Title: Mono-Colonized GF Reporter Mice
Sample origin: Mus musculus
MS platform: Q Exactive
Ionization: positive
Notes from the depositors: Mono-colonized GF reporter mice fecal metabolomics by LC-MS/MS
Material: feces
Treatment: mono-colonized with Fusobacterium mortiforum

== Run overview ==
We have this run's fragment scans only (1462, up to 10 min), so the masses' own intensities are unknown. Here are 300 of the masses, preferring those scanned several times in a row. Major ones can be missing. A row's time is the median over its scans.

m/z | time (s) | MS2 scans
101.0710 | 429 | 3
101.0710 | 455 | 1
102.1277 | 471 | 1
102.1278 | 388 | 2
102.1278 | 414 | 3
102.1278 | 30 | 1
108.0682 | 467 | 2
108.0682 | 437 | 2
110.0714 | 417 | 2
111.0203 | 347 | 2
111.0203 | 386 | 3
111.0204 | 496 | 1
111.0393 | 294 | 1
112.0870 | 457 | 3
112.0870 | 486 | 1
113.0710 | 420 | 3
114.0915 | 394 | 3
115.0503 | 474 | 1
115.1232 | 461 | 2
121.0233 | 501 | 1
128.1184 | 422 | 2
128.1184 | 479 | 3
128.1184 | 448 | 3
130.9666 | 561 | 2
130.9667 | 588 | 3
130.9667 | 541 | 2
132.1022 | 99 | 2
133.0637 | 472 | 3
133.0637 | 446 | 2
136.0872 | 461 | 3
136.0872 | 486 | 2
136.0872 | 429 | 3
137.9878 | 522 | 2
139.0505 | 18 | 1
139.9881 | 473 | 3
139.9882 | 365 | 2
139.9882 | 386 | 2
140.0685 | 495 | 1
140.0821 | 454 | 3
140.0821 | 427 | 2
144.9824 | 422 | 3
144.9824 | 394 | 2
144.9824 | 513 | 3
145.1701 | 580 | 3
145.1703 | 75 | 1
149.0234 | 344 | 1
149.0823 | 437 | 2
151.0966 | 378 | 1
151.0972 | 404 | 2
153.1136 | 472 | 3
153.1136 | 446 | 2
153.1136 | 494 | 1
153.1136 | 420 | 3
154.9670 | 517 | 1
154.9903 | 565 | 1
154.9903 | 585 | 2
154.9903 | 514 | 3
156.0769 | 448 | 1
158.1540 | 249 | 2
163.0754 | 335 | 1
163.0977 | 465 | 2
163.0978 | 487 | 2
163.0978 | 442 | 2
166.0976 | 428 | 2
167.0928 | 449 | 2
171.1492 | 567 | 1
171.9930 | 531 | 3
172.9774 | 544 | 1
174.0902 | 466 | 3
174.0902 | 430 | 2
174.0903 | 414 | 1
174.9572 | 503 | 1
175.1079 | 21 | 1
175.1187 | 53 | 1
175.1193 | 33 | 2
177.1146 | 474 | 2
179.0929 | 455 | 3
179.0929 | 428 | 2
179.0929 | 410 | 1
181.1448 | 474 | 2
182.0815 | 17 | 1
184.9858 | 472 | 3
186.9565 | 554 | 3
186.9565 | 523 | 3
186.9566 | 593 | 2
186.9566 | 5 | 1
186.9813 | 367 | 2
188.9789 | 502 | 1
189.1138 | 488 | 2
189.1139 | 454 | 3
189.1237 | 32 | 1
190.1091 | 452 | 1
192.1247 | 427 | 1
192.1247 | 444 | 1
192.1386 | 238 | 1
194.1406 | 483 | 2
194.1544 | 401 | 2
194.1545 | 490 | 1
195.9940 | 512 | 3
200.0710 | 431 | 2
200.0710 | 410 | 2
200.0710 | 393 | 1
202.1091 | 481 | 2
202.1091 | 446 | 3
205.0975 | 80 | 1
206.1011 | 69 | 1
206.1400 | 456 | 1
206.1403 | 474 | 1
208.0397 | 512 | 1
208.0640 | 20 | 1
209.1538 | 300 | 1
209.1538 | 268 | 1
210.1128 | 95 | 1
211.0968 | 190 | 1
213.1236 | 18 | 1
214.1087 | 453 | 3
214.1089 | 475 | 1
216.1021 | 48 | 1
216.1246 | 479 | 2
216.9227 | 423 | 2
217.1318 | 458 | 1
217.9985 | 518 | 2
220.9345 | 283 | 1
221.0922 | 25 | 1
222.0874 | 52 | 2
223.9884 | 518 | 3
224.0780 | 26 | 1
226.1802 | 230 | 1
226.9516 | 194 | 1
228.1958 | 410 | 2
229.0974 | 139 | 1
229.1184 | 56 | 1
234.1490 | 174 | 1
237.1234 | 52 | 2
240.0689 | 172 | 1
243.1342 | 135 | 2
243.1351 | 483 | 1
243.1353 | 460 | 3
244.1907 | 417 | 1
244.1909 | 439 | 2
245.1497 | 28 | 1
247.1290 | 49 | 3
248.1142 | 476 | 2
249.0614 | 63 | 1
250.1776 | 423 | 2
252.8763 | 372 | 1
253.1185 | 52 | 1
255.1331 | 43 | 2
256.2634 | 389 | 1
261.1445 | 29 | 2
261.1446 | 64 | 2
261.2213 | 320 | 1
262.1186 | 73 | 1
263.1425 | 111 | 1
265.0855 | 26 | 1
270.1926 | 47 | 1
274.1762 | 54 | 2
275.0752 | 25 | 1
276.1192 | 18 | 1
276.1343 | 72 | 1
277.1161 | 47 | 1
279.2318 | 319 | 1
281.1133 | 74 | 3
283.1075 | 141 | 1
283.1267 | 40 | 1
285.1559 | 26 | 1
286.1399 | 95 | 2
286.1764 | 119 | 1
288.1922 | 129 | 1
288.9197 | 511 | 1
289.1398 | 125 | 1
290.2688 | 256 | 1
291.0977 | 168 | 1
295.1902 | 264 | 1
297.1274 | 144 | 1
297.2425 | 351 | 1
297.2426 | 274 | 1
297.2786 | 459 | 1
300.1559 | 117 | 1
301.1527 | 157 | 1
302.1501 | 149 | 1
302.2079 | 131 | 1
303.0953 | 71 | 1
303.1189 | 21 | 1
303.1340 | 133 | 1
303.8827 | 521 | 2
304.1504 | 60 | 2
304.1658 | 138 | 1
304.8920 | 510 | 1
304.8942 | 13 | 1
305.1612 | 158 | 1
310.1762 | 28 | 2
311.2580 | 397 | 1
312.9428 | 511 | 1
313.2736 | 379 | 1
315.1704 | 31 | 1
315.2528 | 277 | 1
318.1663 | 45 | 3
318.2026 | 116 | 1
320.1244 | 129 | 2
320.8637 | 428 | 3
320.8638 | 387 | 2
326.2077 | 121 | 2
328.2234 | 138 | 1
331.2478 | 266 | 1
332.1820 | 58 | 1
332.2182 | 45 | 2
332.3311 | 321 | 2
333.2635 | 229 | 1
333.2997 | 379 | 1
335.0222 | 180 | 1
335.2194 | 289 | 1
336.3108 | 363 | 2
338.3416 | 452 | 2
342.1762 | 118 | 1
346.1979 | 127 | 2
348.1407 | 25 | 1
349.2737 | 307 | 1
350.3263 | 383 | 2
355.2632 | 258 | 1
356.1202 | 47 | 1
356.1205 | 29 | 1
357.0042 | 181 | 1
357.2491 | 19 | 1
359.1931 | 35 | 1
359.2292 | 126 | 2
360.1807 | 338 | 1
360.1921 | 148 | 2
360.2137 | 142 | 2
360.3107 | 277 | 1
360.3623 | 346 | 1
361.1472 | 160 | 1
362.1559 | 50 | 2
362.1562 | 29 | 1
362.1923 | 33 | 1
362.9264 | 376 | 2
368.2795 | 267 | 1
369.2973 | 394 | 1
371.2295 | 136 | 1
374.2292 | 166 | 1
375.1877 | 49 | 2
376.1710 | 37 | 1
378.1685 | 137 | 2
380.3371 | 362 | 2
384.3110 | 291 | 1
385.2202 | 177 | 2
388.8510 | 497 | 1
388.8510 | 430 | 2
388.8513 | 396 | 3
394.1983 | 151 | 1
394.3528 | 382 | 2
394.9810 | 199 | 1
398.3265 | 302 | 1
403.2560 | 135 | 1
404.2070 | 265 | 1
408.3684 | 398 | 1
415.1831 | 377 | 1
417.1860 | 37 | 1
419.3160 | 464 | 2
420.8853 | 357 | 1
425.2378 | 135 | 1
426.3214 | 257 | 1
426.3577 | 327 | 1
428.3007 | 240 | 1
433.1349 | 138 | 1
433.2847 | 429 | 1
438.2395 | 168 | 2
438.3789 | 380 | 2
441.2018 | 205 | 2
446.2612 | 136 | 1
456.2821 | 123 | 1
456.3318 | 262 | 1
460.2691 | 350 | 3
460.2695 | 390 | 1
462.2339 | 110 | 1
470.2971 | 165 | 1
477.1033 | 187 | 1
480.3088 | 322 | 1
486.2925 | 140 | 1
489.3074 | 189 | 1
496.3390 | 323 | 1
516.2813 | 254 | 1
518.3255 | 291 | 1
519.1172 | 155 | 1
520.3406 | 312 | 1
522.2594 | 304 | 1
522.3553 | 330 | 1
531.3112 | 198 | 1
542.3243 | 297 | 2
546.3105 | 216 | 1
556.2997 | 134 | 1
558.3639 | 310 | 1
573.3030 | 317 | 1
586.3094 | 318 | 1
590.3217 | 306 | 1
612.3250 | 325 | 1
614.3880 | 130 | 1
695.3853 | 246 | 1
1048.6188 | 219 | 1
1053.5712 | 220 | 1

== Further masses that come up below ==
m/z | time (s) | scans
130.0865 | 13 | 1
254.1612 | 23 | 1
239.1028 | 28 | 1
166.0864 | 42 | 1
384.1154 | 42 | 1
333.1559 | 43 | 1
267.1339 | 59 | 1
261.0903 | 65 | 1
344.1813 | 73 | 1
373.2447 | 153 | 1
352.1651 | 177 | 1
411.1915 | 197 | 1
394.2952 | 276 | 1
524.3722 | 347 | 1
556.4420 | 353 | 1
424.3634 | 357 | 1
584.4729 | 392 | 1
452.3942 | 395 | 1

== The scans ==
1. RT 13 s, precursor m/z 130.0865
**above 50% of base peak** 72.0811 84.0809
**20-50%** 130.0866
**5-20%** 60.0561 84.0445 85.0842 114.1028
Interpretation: [M+H]+ of C6H11NO2; best candidate, uncertain: Pipecolic acid, O=C(O)C1CCCCN1. Estimated probability 0.63. Likely class: Carboxylic acids and derivatives.
Annotated peaks: 130.0866 C6H12NO2+ precursor; 84.0809 C5H10N+ loss of CH2O2; 84.0445 C4H6NO+ loss of C2H6O; 72.0811 C4H10N+ loss of C2H2O2
Candidates for C6H11NO2 [M+H]+, with the chance of each: 0.63 Pipecolic acid, O=C(O)C1CCCCN1; 0.37 something else

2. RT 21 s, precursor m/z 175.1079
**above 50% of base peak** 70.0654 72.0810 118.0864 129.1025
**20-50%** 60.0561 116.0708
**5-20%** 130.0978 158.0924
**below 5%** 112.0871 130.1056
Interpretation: Tentative: Gly-Val (C7H14N2O3, [M+H]+), CC(C)C(NC(=O)CN)C(=O)O, or a close isomer.
Annotated peaks: 129.1025 C6H13N2O+ loss of CH2O2; 118.0864 C5H12NO2+ loss of C2H3NO; 116.0708 C5H10NO2+ loss of C2H5NO; 72.0810 C4H10N+ loss of C3H5NO3; 70.0654 C4H8N+ loss of C3H7NO3

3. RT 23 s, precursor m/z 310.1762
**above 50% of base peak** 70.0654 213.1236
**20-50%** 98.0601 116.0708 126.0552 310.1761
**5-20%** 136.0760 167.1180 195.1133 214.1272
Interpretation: [M+H]+ of C15H23N3O4; probably Pro-Pro-Pro, O=C(O)C1CCCN1C(=O)C1CCCN1C(=O)C1CCCN1 or a near isomer. Estimated probability 0.78. Likely class: Polypeptides.
Annotated peaks: 310.1761 C15H24N3O4+ precursor; 213.1236 C10H17N2O3+ loss of C5H7NO; 195.1133 C10H15N2O2+ loss of C5H9NO2; 167.1180 C9H15N2O+ loss of C6H9NO3; 136.0760 C8H10NO+ loss of C7H14N2O3; 126.0552 C6H8NO2+ loss of C9H16N2O2; 116.0708 C5H10NO2+ loss of C10H14N2O2; 98.0601 C5H8NO+; 70.0654 C4H8N+

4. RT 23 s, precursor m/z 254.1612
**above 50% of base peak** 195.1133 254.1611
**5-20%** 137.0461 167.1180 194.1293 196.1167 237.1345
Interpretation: [M+H]+ of C11H19N5O2; a weak lead is Verpacamide A, NC(N)=NCCCC1NC(=O)C2CCCN2C1=O or something close to it. Estimated probability 0.59. Likely class: Carboxylic acids and derivatives.
Annotated peaks: 254.1611 C11H20N5O2+ precursor; 237.1345 C11H17N4O2+ loss of NH3; 195.1133 C10H15N2O2+ loss of CH5N3; 194.1293 C10H16N3O+ loss of CH4N2O; 167.1180 C9H15N2O+ loss of C2H5N3O; 137.0461 C5H5N4O+ loss of C6H15NO

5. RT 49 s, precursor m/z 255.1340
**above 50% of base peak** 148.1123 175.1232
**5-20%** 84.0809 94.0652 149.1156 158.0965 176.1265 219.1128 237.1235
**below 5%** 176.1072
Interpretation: [M+H]+ of C12H18N2O4; best candidate, uncertain: pyrraline, NC(CCCCn1c(C=O)ccc1CO)C(=O)O. Estimated probability 0.70. Likely class: Carboxylic acids and derivatives.
Annotated peaks: 237.1235 C12H17N2O3+ loss of H2O; 219.1128 C12H15N2O2+ loss of 2 H2O; 176.1072 C11H14NO+ loss of CH5NO3; 175.1232 C11H15N2+ loss of CH4O4; 158.0965 C11H12N+; 148.1123 C10H14N+ loss of C2H5NO4; 94.0652 C6H8N+ loss of C6H11NO4; 84.0809 C5H10N+ loss of C7H9NO4
Candidates for C12H18N2O4 [M+H]+, with the chance of each: 0.70 pyrraline, NC(CCCCn1c(C=O)ccc1CO)C(=O)O; 0.04 NC(CCCCc1cc(CO)[nH]c1C=O)C(=O)O; 0.26 something else

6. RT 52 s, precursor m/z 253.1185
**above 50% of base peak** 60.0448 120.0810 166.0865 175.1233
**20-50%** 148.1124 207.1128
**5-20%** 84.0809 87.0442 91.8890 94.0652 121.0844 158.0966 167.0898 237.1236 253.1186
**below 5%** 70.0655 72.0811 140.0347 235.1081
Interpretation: C12H16N2O4, [M+H]+: Ser-phe or an isomer (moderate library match). NC(CO)C(=O)NC(Cc1ccccc1)C(=O)O. Class: Organic acids and derivatives / Carboxylic acids and derivatives.
Annotated peaks: 253.1186 C12H17N2O4+ precursor; 235.1081 C12H15N2O3+ loss of H2O; 207.1128 C11H15N2O2+ loss of CH2O2; 166.0865 C9H12NO2+ loss of C3H5NO2; 120.0810 C8H10N+ loss of C4H7NO4; 84.0809 C5H10N+ loss of C7H7NO4; 72.0811 C4H10N+ loss of C8H7NO4; 70.0655 C4H8N+ loss of C8H9NO4; 60.0448 C2H6NO+ loss of C10H11NO3

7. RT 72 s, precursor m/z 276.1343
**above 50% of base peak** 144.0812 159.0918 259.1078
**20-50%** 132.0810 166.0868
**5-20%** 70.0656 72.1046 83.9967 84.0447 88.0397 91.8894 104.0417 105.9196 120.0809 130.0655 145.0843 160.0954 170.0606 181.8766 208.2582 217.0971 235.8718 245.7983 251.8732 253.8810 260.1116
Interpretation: [M+H]+ of C14H17N3O3; probably tryptophylalanine, CC(NC(=O)C(N)Cc1c[nH]c2ccccc12)C(=O)O or a near isomer. Estimated probability 0.74. Likely class: Carboxylic acids and derivatives.
Annotated peaks: 259.1078 C14H15N2O3+ loss of NH3; 217.0971 C12H13N2O2+ loss of C2H5NO; 170.0606 C11H8NO+ loss of C3H10N2O2; 166.0868 C9H12NO2+ loss of C5H6N2O; 159.0918 C10H11N2+ loss of C4H7NO3; 144.0812 C10H10N+ loss of C4H8N2O3; 132.0810 C9H10N+ loss of C5H8N2O3; 130.0655 C9H8N+ loss of C5H10N2O3; 120.0809 C8H10N+ loss of C6H8N2O3; 88.0397 C3H6NO2+ loss of C11H12N2O; 84.0447 C4H6NO+ loss of C10H12N2O2; 70.0656 C4H8N+

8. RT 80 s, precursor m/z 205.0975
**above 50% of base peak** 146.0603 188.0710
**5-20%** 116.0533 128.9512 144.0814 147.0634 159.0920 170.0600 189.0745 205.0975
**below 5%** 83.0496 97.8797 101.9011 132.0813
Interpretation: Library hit: Tryptophan; C11H12N2O2; [M+H]+; O=C(O)C(N)Cc1c[nH]c2ccccc12. Alternative with the same formula: O=C(O)CNCc1c[nH]c2ccccc12.
Annotated peaks: 205.0975 C11H13N2O2+ precursor; 188.0710 C11H10NO2+ loss of NH3; 170.0600 C11H8NO+ loss of H2O + NH3; 159.0920 C10H11N2+ loss of CH2O2; 146.0603 C9H8NO+ loss of C2H5NO; 144.0814 C10H10N+ loss of CH3NO2; 132.0813 C9H10N+ loss of C2H3NO2

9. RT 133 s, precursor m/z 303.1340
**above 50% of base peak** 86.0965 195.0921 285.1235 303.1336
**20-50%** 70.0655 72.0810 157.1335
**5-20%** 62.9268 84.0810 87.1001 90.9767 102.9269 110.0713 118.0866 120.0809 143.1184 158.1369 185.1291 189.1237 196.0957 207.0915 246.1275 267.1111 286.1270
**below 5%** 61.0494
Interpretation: [M+H]+ of C16H18N2O4; best candidate, uncertain: Aspergillspin B, OCC(O)C(O)CC(O)c1nccc2c1[nH]c1ccccc12. Estimated probability 0.62.
Annotated peaks: 303.1336 C16H19N2O4+ precursor; 285.1235 C16H17N2O3+ loss of H2O; 207.0915 C14H11N2+; 195.0921 C13H11N2+ loss of C3H8O4; 120.0809 C8H10N+ loss of C8H9NO4; 118.0866 C5H12NO2+ loss of C11H7NO2; 86.0965 C5H12N+; 84.0810 C5H10N+; 72.0810 C4H10N+; 70.0655 C4H8N+
Candidates for C16H18N2O4 [M+H]+, with the chance of each: 0.62 Aspergillspin B, OCC(O)C(O)CC(O)c1nccc2c1[nH]c1ccccc12; 0.38 something else

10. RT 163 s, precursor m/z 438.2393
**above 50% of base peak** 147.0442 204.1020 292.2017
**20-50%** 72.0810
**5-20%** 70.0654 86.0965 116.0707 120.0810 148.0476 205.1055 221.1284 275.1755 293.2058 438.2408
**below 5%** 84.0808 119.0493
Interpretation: Level 3: C25H31N3O4 | [M+H]+ | Dicoumaroyl Spermidine or isomer | O=C(C=Cc1ccc(O)cc1)NCCCCNCCCNC(=O)C=Cc1ccc(O)cc1. Compound class: Benzene and substituted derivatives.
Annotated peaks: 438.2408 C25H32N3O4+ precursor; 292.2017 C16H26N3O2+ loss of C9H6O2; 275.1755 C16H23N2O2+ loss of C9H9NO2; 221.1284 C12H17N2O2+; 204.1020 C12H14NO2+; 147.0442 C9H7O2+; 119.0493 C8H7O+; 72.0810 C4H10N+

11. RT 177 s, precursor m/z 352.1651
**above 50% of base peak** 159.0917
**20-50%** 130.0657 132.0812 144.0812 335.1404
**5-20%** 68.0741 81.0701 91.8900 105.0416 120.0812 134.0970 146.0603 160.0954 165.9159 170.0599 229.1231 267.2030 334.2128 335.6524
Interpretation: Tentative: Trp-Phe (C20H21N3O3, [M+H]+), NC(Cc1c[nH]c2ccccc12)C(=O)NC(Cc1ccccc1)C(=O)O, or a close isomer. Class: Organic acids and derivatives > Carboxylic acids and derivatives.
Annotated peaks: 335.1404 C20H19N2O3+ loss of NH3; 170.0599 C11H8NO+ loss of C9H14N2O2; 159.0917 C10H11N2+ loss of C10H11NO3; 146.0603 C9H8NO+; 144.0812 C10H10N+; 132.0812 C9H10N+; 130.0657 C9H8N+; 120.0812 C8H10N+

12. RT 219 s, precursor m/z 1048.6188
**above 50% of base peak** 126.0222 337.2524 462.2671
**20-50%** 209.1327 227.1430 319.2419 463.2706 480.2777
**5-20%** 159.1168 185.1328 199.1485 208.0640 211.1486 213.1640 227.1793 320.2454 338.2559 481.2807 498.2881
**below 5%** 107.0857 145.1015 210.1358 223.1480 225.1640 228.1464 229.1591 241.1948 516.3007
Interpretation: [2M+NH4]+ of C26H45NO7S; probably Taurocholic acid, CC(CCC(=O)NCCS(=O)(=O)O)C1CCC2C3C(O)CC4CC(O)CCC4(C)C3CC(O)C12C or a near isomer. Estimated probability 0.75. Likely class: Steroids and steroid derivatives. This ion alone may not settle the call.
Annotated peaks: 241.1948 C18H25+; 229.1591 C16H21O+; 227.1793 C17H23+; 227.1430 C16H19O+; 225.1640 C17H21+; 213.1640 C16H21+; 211.1486 C16H19+; 208.0640 C7H14NO4S+; 199.1485 C15H19+; 185.1328 C14H17+; 159.1168 C12H15+; 145.1015 C11H13+; 126.0222 C2H8NO3S+; 107.0857 C8H11+

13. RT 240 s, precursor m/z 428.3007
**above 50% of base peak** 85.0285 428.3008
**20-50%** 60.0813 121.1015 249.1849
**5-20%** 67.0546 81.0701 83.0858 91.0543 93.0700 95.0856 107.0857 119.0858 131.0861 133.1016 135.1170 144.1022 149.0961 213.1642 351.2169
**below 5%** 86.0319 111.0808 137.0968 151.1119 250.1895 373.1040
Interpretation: Fragments are those of a acylcarnitine. Mass fits CAR 16:2;O2, C23H41NO6, as [M+H]+.
Annotated peaks: 428.3008 C23H42NO6+ precursor; 351.2169 C20H31O5+; 249.1849 C16H25O2+ loss of C7H17NO4; 213.1642 C16H21+; 151.1119 C10H15O+; 149.0961 C10H13O+; 144.1022 C7H14NO2+; 137.0968 C9H13O+; 135.1170 C10H15+; 133.1016 C10H13+; 131.0861 C10H11+; 121.1015 C9H13+; 119.0858 C9H11+; 111.0808 C7H11O+; 107.0857 C8H11+; 95.0856 C7H11+; 93.0700 C7H9+; 91.0543 C7H7+; 85.0285 C4H5O2+; 83.0858 C6H11+; 81.0701 C6H9+; 67.0546 C5H7+; 60.0813 C3H10N+

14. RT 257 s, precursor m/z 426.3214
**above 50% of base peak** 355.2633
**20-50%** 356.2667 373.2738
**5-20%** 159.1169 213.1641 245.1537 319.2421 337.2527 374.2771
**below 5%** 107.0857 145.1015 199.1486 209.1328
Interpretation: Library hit: cholic acid; C24H40O5; [M+NH4]+; CC(CCC(=O)O)C1CCC2C3C(O)CC4CC(O)CCC4(C)C3CC(O)C12C.
Annotated peaks: 373.2738 C24H37O3+ loss of 2 H2O + NH3; 355.2633 C24H35O2+; 337.2527 C24H33O+; 213.1641 C16H21+; 209.1328 C16H17+; 199.1486 C15H19+; 159.1169 C12H15+; 145.1015 C11H13+; 107.0857 C8H11+

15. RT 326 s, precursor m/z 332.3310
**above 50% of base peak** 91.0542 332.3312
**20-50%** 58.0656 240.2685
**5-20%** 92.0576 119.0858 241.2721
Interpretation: Benzyl-dimethyl-tetradecylammonium, CCCCCCCCCCCCCC[N+](C)(C)Cc1ccccc1 or a close isomer (C23H42N, [M]+). Estimated probability 0.96. Likely class: Benzene and substituted derivatives.
Annotated peaks: 332.3312 C23H42N+ precursor; 240.2685 C16H34N+ loss of C7H8; 119.0858 C9H11+; 91.0542 C7H7+; 58.0656 C3H8N+

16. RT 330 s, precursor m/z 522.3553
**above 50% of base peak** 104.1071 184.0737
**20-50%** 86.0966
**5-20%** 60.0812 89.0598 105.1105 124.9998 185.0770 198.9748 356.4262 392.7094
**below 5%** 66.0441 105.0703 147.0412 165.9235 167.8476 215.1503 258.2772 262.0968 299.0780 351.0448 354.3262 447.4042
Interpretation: LPC 18:1, C26H52NO7P, [M+H]+; lysophosphatidylcholine by its class-specific fragments. The chain is known only by its carbons and double bonds.
Annotated peaks: 184.0737 C5H15NO4P+; 124.9998 C2H6O4P+; 105.0703 C8H9+; 104.1071 C5H14NO+; 86.0966 C5H12N+; 60.0812 C3H10N+

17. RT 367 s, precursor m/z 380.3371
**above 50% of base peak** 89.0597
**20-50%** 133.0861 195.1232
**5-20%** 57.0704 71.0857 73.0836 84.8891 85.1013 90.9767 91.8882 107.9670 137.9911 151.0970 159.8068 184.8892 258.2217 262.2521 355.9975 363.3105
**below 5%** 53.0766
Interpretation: [M+NH4]+ of C20H42O5; probably 3,6,9,12-Tetraoxatetracosan-1-ol, CCCCCCCCCCCCOCCOCCOCCOCCO or a near isomer. Estimated probability 0.82. Likely class: Organooxygen compounds.
Annotated peaks: 363.3105 C20H43O5+ loss of NH3; 262.2521 C18H32N+; 195.1232 C8H19O5+ loss of C12H27N; 151.0970 C6H15O4+; 85.1013 C6H13+; 71.0857 C5H11+; 57.0704 C4H9+

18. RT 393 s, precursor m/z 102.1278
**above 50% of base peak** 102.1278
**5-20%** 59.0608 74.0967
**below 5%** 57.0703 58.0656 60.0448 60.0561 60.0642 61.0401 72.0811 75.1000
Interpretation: Likely Triethylamine, CCN(CC)CC (C6H15N, [M+H]+). Estimated probability 0.80. Likely class: Organonitrogen compounds.
Annotated peaks: 102.1278 C6H16N+ precursor; 74.0967 C4H12N+ loss of C2H4; 72.0811 C4H10N+ loss of C2H6; 58.0656 C3H8N+ loss of C3H8; 57.0703 C4H9+ loss of C2H7N
Candidates for C6H15N [M+H]+, with the chance of each: 0.80 Triethylamine, CCN(CC)CC; 0.20 something else

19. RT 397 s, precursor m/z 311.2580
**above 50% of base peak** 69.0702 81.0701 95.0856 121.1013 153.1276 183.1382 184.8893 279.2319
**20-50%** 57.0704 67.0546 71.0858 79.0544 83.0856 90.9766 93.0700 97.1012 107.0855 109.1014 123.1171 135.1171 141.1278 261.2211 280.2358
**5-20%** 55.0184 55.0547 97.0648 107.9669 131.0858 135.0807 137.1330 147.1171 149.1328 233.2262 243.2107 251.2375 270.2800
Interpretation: A weak lead: FA 18:2;O methyl ester, C19H34O3, [M+H]+. Estimated probability 0.79.
Annotated peaks: 279.2319 C18H31O2+ loss of CH4O; 261.2211 C18H29O+; 251.2375 C17H31O+ loss of C2H4O2; 243.2107 C18H27+; 233.2262 C17H29+ loss of C2H6O3; 183.1382 C11H19O2+ loss of C8H16O; 153.1276 C10H17O+ loss of C9H18O2; 149.1328 C11H17+ loss of C8H18O3; 147.1171 C11H15+; 141.1278 C9H17O+ loss of C10H18O2; 137.1330 C10H17+ loss of C9H18O3; 135.1171 C10H15+ loss of C9H20O3; 135.0807 C9H11O+; 131.0858 C10H11+; 123.1171 C9H15+ loss of C10H20O3; 121.1013 C9H13+ loss of C10H22O3; 109.1014 C8H13+; 107.0855 C8H11+; 97.1012 C7H13+; 97.0648 C6H9O+; 95.0856 C7H11+; 93.0700 C7H9+; 83.0856 C6H11+; 81.0701 C6H9+; 79.0544 C6H7+; 71.0858 C5H11+; 69.0702 C5H9+; 67.0546 C5H7+; 57.0704 C4H9+; 55.0547 C4H7+; 55.0184 C3H3O+

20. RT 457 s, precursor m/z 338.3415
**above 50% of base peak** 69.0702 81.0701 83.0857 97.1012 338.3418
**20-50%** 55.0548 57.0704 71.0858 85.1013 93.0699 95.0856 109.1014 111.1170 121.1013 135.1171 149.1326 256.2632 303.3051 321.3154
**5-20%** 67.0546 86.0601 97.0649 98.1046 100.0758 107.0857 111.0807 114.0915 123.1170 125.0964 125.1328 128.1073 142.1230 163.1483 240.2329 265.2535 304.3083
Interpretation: C22H43NO, seen as [M+H]+: FA 22:1 amide. The chain is known only by its carbons and double bonds. Belongs to fatty acid amide.
Annotated peaks: 338.3418 C22H44NO+ precursor; 321.3154 C22H41O+ loss of NH3; 303.3051 C22H39+ loss of H2O + NH3; 240.2329 C15H30NO+ loss of C7H14; 163.1483 C12H19+; 149.1326 C11H17+; 142.1230 C8H16NO+ loss of C14H28; 135.1171 C10H15+; 128.1073 C7H14NO+; 125.1328 C9H17+; 125.0964 C8H13O+; 123.1170 C9H15+; 121.1013 C9H13+; 114.0915 C6H12NO+; 111.1170 C8H15+; 111.0807 C7H11O+; 109.1014 C8H13+; 107.0857 C8H11+; 100.0758 C5H10NO+; 97.1012 C7H13+; 97.0649 C6H9O+; 95.0856 C7H11+; 93.0699 C7H9+; 86.0601 C4H8NO+; 85.1013 C6H13+; 83.0857 C6H11+; 81.0701 C6H9+; 71.0858 C5H11+; 69.0702 C5H9+; 67.0546 C5H7+; 57.0704 C4H9+; 55.0548 C4H7+

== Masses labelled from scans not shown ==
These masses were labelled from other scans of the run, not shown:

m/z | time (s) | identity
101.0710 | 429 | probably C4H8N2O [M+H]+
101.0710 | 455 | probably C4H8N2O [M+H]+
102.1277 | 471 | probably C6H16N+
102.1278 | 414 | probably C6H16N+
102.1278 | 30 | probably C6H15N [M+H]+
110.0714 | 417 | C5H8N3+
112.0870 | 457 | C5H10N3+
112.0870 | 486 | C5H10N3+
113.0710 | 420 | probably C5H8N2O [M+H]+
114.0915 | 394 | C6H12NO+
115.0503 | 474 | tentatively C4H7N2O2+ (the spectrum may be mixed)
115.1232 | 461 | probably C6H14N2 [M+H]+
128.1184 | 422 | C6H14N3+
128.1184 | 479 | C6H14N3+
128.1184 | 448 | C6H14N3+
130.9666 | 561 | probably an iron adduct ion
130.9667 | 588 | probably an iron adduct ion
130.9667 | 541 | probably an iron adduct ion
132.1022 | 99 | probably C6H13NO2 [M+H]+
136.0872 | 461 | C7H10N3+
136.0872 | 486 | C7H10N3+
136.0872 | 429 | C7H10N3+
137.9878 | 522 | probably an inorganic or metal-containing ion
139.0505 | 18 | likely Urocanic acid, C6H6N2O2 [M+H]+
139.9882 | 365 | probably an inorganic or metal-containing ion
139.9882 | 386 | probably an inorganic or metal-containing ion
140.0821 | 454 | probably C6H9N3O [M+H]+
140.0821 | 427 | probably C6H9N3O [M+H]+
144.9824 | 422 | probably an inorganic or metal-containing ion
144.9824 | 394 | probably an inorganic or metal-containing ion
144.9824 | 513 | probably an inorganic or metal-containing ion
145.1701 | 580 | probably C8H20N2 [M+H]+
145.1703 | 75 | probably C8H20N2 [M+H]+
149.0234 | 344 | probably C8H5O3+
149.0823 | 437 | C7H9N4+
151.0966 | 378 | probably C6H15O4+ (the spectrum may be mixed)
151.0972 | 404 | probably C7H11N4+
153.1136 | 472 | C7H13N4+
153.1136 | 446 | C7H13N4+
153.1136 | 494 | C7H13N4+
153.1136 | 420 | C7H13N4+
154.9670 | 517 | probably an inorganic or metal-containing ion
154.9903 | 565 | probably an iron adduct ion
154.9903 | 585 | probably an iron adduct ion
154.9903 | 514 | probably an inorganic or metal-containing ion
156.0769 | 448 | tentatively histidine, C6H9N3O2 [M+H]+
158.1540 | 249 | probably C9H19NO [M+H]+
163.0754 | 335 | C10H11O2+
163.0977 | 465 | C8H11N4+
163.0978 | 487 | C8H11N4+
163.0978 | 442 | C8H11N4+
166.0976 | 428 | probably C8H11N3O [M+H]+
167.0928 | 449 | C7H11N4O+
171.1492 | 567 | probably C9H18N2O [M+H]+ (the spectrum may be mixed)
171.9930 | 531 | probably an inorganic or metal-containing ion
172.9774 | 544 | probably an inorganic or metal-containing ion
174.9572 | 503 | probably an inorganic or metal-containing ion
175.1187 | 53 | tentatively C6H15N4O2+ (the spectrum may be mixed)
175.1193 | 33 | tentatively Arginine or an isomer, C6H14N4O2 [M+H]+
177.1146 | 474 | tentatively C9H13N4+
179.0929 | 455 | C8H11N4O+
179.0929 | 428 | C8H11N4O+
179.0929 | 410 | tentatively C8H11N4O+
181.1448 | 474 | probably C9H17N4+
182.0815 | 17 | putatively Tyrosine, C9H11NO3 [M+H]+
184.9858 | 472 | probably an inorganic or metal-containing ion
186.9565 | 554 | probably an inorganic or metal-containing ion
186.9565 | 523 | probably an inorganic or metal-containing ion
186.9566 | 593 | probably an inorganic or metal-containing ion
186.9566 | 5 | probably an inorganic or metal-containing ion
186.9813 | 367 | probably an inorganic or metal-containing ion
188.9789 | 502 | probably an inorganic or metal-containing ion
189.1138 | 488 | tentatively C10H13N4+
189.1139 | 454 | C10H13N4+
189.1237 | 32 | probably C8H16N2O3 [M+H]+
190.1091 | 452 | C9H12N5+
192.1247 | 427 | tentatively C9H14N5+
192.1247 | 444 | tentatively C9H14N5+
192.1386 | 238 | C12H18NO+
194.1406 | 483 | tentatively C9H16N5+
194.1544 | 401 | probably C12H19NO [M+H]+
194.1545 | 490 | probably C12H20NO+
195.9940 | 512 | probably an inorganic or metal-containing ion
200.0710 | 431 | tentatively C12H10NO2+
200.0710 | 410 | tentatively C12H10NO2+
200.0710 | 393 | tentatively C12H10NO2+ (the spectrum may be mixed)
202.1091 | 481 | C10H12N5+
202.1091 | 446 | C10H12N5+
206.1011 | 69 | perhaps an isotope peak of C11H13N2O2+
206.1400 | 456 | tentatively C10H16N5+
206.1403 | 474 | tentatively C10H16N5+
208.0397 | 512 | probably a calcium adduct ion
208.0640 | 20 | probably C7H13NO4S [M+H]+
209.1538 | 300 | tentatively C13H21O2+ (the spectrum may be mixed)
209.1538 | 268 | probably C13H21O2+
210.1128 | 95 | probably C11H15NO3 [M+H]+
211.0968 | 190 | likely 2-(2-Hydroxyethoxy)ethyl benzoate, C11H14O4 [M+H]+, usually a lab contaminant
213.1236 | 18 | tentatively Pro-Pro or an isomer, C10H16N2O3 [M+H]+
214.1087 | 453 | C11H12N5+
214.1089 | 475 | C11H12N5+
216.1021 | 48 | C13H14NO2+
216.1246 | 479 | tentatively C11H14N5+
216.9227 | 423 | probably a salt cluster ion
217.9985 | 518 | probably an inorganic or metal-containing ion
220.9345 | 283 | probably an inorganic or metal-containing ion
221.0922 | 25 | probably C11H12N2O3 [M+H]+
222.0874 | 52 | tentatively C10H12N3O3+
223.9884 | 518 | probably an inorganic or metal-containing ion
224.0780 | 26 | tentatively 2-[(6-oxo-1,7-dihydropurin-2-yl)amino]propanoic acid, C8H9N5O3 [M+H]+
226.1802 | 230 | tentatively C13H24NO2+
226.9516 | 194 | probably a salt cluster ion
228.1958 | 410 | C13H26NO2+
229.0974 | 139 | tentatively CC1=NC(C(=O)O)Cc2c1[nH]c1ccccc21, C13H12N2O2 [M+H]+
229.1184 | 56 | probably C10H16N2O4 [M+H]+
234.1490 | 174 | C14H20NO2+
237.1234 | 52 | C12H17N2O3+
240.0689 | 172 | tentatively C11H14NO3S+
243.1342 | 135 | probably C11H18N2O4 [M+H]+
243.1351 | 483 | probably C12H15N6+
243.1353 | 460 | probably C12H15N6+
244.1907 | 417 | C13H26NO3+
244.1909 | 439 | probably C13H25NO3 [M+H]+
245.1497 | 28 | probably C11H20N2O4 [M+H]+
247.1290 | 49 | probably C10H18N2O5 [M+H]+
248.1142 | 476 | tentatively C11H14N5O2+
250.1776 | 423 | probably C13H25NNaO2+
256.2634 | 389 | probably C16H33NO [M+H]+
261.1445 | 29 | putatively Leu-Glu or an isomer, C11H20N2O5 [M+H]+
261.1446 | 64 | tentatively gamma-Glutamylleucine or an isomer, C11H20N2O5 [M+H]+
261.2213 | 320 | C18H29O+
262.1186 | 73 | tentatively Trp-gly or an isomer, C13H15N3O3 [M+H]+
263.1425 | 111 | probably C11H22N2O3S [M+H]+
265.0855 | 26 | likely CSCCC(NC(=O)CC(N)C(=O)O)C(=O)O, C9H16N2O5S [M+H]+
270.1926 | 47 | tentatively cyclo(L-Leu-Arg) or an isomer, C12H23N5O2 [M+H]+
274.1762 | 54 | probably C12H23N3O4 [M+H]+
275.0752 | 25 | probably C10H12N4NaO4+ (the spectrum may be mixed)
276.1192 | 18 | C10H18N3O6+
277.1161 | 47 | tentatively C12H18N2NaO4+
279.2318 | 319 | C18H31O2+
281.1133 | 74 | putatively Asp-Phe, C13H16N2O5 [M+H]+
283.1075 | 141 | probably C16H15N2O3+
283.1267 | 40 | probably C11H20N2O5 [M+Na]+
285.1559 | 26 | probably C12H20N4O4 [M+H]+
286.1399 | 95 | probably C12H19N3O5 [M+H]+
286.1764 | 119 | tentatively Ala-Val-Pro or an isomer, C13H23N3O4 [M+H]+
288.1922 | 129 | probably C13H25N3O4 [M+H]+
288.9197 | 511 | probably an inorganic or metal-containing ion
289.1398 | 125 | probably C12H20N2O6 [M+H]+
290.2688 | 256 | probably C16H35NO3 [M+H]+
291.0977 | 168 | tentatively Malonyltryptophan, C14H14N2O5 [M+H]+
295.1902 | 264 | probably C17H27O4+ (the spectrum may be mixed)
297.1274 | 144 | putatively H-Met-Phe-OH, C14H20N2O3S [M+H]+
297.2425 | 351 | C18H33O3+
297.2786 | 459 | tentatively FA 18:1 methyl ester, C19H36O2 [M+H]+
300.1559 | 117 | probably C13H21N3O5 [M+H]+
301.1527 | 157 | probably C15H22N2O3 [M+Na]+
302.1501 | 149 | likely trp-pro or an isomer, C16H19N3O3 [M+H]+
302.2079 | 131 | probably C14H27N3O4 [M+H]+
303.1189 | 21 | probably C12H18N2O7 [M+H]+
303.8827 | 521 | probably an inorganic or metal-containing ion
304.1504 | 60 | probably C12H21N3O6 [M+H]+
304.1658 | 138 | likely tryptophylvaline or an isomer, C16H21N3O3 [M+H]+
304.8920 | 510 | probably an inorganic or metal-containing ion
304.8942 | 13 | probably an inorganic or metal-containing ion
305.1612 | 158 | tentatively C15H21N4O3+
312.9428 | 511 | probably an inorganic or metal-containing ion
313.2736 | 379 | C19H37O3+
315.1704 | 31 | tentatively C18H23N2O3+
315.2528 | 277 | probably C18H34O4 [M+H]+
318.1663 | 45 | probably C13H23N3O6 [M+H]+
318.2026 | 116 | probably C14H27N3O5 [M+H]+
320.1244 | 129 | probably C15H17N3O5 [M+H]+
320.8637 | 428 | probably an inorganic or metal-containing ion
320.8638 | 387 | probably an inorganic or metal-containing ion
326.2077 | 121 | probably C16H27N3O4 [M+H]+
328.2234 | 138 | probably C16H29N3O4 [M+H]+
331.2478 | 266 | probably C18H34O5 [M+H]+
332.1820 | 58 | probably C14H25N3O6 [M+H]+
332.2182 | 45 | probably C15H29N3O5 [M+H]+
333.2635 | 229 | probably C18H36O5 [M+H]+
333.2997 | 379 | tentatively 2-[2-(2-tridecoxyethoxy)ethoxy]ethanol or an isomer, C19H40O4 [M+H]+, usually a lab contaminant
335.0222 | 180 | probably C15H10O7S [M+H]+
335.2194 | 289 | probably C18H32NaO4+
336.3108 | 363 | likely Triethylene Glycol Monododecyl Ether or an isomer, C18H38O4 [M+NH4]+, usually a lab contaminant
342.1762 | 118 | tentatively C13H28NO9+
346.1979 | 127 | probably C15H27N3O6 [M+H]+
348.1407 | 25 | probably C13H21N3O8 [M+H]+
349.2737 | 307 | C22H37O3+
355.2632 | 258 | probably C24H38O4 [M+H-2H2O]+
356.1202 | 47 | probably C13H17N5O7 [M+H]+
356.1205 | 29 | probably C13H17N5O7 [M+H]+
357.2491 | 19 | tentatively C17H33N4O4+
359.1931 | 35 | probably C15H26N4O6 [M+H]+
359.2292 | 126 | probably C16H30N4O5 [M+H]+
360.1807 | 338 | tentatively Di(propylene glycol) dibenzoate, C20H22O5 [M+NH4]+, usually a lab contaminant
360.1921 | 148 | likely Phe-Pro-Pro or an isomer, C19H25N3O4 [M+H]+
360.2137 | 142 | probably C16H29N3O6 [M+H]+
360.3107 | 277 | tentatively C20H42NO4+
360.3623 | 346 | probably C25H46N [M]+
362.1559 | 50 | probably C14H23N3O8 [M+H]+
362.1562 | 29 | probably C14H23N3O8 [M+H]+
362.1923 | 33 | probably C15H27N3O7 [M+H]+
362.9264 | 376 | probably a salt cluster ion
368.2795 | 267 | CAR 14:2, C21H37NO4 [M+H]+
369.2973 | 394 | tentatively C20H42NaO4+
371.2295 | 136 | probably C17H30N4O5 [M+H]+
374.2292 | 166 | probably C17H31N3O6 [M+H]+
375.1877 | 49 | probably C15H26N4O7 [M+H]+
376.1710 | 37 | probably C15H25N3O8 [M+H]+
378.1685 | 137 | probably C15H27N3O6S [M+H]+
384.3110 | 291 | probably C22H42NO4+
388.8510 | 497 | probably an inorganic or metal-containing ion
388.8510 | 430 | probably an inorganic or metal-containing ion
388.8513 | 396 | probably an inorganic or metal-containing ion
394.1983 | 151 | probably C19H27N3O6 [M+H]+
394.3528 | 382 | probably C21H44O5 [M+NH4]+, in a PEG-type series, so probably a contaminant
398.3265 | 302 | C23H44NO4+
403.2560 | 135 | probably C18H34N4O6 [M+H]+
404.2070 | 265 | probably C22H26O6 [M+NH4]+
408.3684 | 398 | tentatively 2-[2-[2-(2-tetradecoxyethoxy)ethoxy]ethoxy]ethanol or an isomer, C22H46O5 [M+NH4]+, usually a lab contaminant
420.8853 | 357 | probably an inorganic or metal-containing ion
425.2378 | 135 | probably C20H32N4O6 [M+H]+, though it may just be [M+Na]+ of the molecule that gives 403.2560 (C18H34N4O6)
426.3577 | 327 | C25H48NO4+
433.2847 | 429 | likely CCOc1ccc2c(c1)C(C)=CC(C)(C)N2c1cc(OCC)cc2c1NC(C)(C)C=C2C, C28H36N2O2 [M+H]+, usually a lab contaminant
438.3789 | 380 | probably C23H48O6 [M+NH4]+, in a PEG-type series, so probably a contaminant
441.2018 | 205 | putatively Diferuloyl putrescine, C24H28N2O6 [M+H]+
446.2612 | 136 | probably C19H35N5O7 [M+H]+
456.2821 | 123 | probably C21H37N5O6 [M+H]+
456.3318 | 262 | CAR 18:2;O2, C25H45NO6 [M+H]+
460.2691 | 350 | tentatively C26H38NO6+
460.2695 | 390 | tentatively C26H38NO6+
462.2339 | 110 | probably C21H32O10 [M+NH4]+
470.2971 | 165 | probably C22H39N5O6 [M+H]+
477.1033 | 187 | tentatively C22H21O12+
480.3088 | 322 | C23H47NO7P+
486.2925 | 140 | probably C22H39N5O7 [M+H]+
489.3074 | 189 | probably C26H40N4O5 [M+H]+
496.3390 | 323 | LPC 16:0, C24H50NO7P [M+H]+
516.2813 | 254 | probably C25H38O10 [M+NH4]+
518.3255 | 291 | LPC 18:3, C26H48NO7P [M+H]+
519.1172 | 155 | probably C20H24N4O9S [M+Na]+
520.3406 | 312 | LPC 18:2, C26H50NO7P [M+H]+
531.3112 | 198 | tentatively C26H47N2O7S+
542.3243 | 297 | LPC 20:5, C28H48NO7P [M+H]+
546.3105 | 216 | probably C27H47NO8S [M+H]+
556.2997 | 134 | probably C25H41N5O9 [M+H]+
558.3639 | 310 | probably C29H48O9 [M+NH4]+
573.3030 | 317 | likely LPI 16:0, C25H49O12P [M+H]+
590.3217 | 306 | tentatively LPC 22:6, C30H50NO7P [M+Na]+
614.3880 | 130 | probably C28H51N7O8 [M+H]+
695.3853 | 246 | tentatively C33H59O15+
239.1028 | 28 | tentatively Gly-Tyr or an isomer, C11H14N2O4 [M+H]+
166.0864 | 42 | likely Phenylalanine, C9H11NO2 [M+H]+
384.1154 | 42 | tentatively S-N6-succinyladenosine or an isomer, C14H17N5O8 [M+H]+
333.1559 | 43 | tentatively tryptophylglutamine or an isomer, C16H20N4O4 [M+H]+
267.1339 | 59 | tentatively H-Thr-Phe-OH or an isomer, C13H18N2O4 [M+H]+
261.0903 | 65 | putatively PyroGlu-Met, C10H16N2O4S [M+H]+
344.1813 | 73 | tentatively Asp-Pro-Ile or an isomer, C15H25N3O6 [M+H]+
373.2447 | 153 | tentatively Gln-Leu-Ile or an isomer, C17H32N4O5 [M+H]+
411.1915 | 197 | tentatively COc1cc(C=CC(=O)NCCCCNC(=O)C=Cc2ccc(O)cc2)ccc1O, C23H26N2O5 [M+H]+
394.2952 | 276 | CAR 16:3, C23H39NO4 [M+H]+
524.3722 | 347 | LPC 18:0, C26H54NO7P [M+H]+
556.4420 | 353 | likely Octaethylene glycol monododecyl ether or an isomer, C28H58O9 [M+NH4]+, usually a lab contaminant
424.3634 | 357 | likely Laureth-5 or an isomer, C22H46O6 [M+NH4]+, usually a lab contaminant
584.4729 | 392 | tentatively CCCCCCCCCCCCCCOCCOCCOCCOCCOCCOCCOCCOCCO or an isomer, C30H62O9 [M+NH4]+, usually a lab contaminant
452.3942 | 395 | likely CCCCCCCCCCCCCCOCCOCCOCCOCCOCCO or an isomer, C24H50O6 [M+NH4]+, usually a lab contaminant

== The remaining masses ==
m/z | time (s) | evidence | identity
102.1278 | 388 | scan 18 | likely Triethylamine, C6H15N [M+H]+, usually a lab contaminant
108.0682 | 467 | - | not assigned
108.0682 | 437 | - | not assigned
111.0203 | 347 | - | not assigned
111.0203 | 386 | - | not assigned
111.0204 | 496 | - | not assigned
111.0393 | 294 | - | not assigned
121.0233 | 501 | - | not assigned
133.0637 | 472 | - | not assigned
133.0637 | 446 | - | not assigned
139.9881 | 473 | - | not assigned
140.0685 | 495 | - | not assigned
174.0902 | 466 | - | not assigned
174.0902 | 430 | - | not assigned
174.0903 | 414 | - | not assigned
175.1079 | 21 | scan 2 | tentatively Gly-Val or an isomer, C7H14N2O3 [M+H]+
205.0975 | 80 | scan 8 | putatively Tryptophan or an isomer, C11H12N2O2 [M+H]+
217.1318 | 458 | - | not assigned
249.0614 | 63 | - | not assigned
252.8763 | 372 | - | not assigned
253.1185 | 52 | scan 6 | tentatively Ser-phe or an isomer, C12H16N2O4 [M+H]+
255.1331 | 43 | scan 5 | tentatively pyrraline, C12H18N2O4 [M+H]+
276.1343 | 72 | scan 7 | likely tryptophylalanine or an isomer, C14H17N3O3 [M+H]+
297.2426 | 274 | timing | probably [M+H-H2O]+ of the molecule that gives 315.2528 (C18H34O4)
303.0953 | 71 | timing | probably [M+Na]+ of the molecule that gives 281.1133 (putatively Asp-Phe)
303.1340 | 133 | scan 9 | tentatively Aspergillspin B, C16H18N2O4 [M+H]+
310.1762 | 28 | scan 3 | likely Pro-Pro-Pro or an isomer, C15H23N3O4 [M+H]+
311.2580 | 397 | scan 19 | tentatively FA 18:2;O methyl ester, C19H34O3 [M+H]+
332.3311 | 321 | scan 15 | Benzyl-dimethyl-tetradecylammonium or an isomer, C23H42N [M]+, usually a lab contaminant
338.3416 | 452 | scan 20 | putatively FA 22:1 amide, C22H43NO [M+H]+, usually a lab contaminant
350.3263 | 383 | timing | probably [M+NH4]+ of the molecule that gives 333.2997 (tentatively 2-[2-(2-tridecoxyethoxy)ethoxy]ethanol or an isomer), usually a lab contaminant
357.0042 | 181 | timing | probably [M+Na]+ of the molecule that gives 335.0222 (C15H10O7S)
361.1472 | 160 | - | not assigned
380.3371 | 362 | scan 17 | likely 3,6,9,12-Tetraoxatetracosan-1-ol or an isomer, C20H42O5 [M+NH4]+, usually a lab contaminant
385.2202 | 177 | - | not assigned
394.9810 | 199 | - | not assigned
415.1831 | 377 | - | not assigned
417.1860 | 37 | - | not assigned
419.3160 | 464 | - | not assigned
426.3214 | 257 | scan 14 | putatively cholic acid, C24H40O5 [M+NH4]+
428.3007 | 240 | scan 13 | CAR 16:2;O2, C23H41NO6 [M+H]+
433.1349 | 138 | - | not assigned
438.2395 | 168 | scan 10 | tentatively Dicoumaroyl Spermidine or an isomer, C25H31N3O4 [M+H]+
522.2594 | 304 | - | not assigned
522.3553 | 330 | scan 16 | LPC 18:1, C26H52NO7P [M+H]+
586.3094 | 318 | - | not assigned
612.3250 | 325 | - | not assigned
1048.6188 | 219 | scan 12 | likely Taurocholic acid or an isomer, C26H45NO7S [2M+NH4]+
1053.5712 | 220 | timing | probably [2M+Na]+ of the molecule that gives 1048.6188 (likely Taurocholic acid or an isomer)
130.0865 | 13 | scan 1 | tentatively Pipecolic acid, C6H11NO2 [M+H]+
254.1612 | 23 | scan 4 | tentatively Verpacamide A or an isomer, C11H19N5O2 [M+H]+
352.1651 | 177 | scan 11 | tentatively Trp-Phe or an isomer, C20H21N3O3 [M+H]+

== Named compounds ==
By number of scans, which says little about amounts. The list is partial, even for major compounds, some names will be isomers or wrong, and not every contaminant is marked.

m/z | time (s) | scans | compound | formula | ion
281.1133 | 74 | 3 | putatively Asp-Phe | C13H16N2O5 | [M+H]+
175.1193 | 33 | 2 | tentatively Arginine or an isomer | C6H14N4O2 | [M+H]+
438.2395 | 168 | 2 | tentatively Dicoumaroyl Spermidine or an isomer | C25H31N3O4 | [M+H]+
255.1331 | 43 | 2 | tentatively pyrraline | C12H18N2O4 | [M+H]+
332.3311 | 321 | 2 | Benzyl-dimethyl-tetradecylammonium or an isomer, usually a lab contaminant | C23H42N | [M]+
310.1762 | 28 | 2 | likely Pro-Pro-Pro or an isomer | C15H23N3O4 | [M+H]+
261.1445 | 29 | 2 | putatively Leu-Glu or an isomer | C11H20N2O5 | [M+H]+
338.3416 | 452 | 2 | putatively FA 22:1 amide, usually a lab contaminant | C22H43NO | [M+H]+
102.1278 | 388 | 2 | likely Triethylamine, usually a lab contaminant | C6H15N | [M+H]+
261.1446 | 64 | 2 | tentatively gamma-Glutamylleucine or an isomer | C11H20N2O5 | [M+H]+
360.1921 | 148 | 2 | likely Phe-Pro-Pro or an isomer | C19H25N3O4 | [M+H]+
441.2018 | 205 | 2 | putatively Diferuloyl putrescine | C24H28N2O6 | [M+H]+
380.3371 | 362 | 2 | likely 3,6,9,12-Tetraoxatetracosan-1-ol or an isomer, usually a lab contaminant | C20H42O5 | [M+NH4]+
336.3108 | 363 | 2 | likely Triethylene Glycol Monododecyl Ether or an isomer, usually a lab contaminant | C18H38O4 | [M+NH4]+
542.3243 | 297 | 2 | LPC 20:5 | C28H48NO7P | [M+H]+
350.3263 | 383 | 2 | tentatively 2-[2-(2-tridecoxyethoxy)ethoxy]ethanol or an isomer, usually a lab contaminant | C19H40O4 | probably [M+NH4]+
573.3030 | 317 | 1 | likely LPI 16:0 | C25H49O12P | [M+H]+
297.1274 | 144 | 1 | putatively H-Met-Phe-OH | C14H20N2O3S | [M+H]+
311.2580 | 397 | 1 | tentatively FA 18:2;O methyl ester | C19H34O3 | [M+H]+
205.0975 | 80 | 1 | putatively Tryptophan or an isomer | C11H12N2O2 | [M+H]+
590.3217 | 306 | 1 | tentatively LPC 22:6 | C30H50NO7P | [M+Na]+
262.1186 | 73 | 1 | tentatively Trp-gly or an isomer | C13H15N3O3 | [M+H]+
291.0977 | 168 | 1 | tentatively Malonyltryptophan | C14H14N2O5 | [M+H]+
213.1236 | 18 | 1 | tentatively Pro-Pro or an isomer | C10H16N2O3 | [M+H]+
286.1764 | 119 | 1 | tentatively Ala-Val-Pro or an isomer | C13H23N3O4 | [M+H]+
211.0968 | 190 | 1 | likely 2-(2-Hydroxyethoxy)ethyl benzoate, usually a lab contaminant | C11H14O4 | [M+H]+
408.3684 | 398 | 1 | tentatively 2-[2-[2-(2-tetradecoxyethoxy)ethoxy]ethoxy]ethanol or an isomer, usually a lab contaminant | C22H46O5 | [M+NH4]+
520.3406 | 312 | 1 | LPC 18:2 | C26H50NO7P | [M+H]+
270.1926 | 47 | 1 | tentatively cyclo(L-Leu-Arg) or an isomer | C12H23N5O2 | [M+H]+
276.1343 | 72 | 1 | likely tryptophylalanine or an isomer | C14H17N3O3 | [M+H]+
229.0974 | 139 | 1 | tentatively CC1=NC(C(=O)O)Cc2c1[nH]c1ccccc21 | C13H12N2O2 | [M+H]+
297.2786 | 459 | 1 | tentatively FA 18:1 methyl ester | C19H36O2 | [M+H]+
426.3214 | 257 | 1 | putatively cholic acid | C24H40O5 | [M+NH4]+
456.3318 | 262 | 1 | CAR 18:2;O2 | C25H45NO6 | [M+H]+
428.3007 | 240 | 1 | CAR 16:2;O2 | C23H41NO6 | [M+H]+
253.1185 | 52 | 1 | tentatively Ser-phe or an isomer | C12H16N2O4 | [M+H]+
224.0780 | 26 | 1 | tentatively 2-[(6-oxo-1,7-dihydropurin-2-yl)amino]propanoic acid | C8H9N5O3 | [M+H]+
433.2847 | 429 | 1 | likely CCOc1ccc2c(c1)C(C)=CC(C)(C)N2c1cc(OCC)cc2c1NC(C)(C)C=C2C, usually a lab contaminant | C28H36N2O2 | [M+H]+
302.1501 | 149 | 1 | likely trp-pro or an isomer | C16H19N3O3 | [M+H]+
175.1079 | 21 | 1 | tentatively Gly-Val or an isomer | C7H14N2O3 | [M+H]+
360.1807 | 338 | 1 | tentatively Di(propylene glycol) dibenzoate, usually a lab contaminant | C20H22O5 | [M+NH4]+
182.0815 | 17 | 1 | putatively Tyrosine | C9H11NO3 | [M+H]+
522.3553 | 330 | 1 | LPC 18:1 | C26H52NO7P | [M+H]+
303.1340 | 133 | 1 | tentatively Aspergillspin B | C16H18N2O4 | [M+H]+
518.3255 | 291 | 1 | LPC 18:3 | C26H48NO7P | [M+H]+
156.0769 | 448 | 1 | tentatively histidine | C6H9N3O2 | [M+H]+
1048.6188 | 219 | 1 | likely Taurocholic acid or an isomer | C26H45NO7S | [2M+NH4]+
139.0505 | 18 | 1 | likely Urocanic acid | C6H6N2O2 | [M+H]+
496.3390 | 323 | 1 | LPC 16:0 | C24H50NO7P | [M+H]+
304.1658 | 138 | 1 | likely tryptophylvaline or an isomer | C16H21N3O3 | [M+H]+
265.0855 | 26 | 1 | likely CSCCC(NC(=O)CC(N)C(=O)O)C(=O)O | C9H16N2O5S | [M+H]+
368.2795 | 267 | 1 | CAR 14:2 | C21H37NO4 | [M+H]+
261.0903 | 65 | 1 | putatively PyroGlu-Met | C10H16N2O4S | [M+H]+
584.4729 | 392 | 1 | tentatively CCCCCCCCCCCCCCOCCOCCOCCOCCOCCOCCOCCOCCO or an isomer, usually a lab contaminant | C30H62O9 | [M+NH4]+
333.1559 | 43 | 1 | tentatively tryptophylglutamine or an isomer | C16H20N4O4 | [M+H]+
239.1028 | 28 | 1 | tentatively Gly-Tyr or an isomer | C11H14N2O4 | [M+H]+
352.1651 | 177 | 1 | tentatively Trp-Phe or an isomer | C20H21N3O3 | [M+H]+
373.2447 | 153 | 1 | tentatively Gln-Leu-Ile or an isomer | C17H32N4O5 | [M+H]+
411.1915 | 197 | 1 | tentatively COc1cc(C=CC(=O)NCCCCNC(=O)C=Cc2ccc(O)cc2)ccc1O | C23H26N2O5 | [M+H]+
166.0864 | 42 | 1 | likely Phenylalanine | C9H11NO2 | [M+H]+
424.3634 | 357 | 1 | likely Laureth-5 or an isomer, usually a lab contaminant | C22H46O6 | [M+NH4]+
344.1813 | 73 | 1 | tentatively Asp-Pro-Ile or an isomer | C15H25N3O6 | [M+H]+
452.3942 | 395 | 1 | likely CCCCCCCCCCCCCCOCCOCCOCCOCCOCCO or an isomer, usually a lab contaminant | C24H50O6 | [M+NH4]+
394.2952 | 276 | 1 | CAR 16:3 | C23H39NO4 | [M+H]+
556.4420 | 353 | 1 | likely Octaethylene glycol monododecyl ether or an isomer, usually a lab contaminant | C28H58O9 | [M+NH4]+
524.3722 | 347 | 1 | LPC 18:0 | C26H54NO7P | [M+H]+
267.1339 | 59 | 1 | tentatively H-Thr-Phe-OH or an isomer | C13H18N2O4 | [M+H]+
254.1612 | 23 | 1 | tentatively Verpacamide A or an isomer | C11H19N5O2 | [M+H]+
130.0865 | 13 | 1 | tentatively Pipecolic acid | C6H11NO2 | [M+H]+
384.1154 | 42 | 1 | tentatively S-N6-succinyladenosine or an isomer | C14H17N5O8 | [M+H]+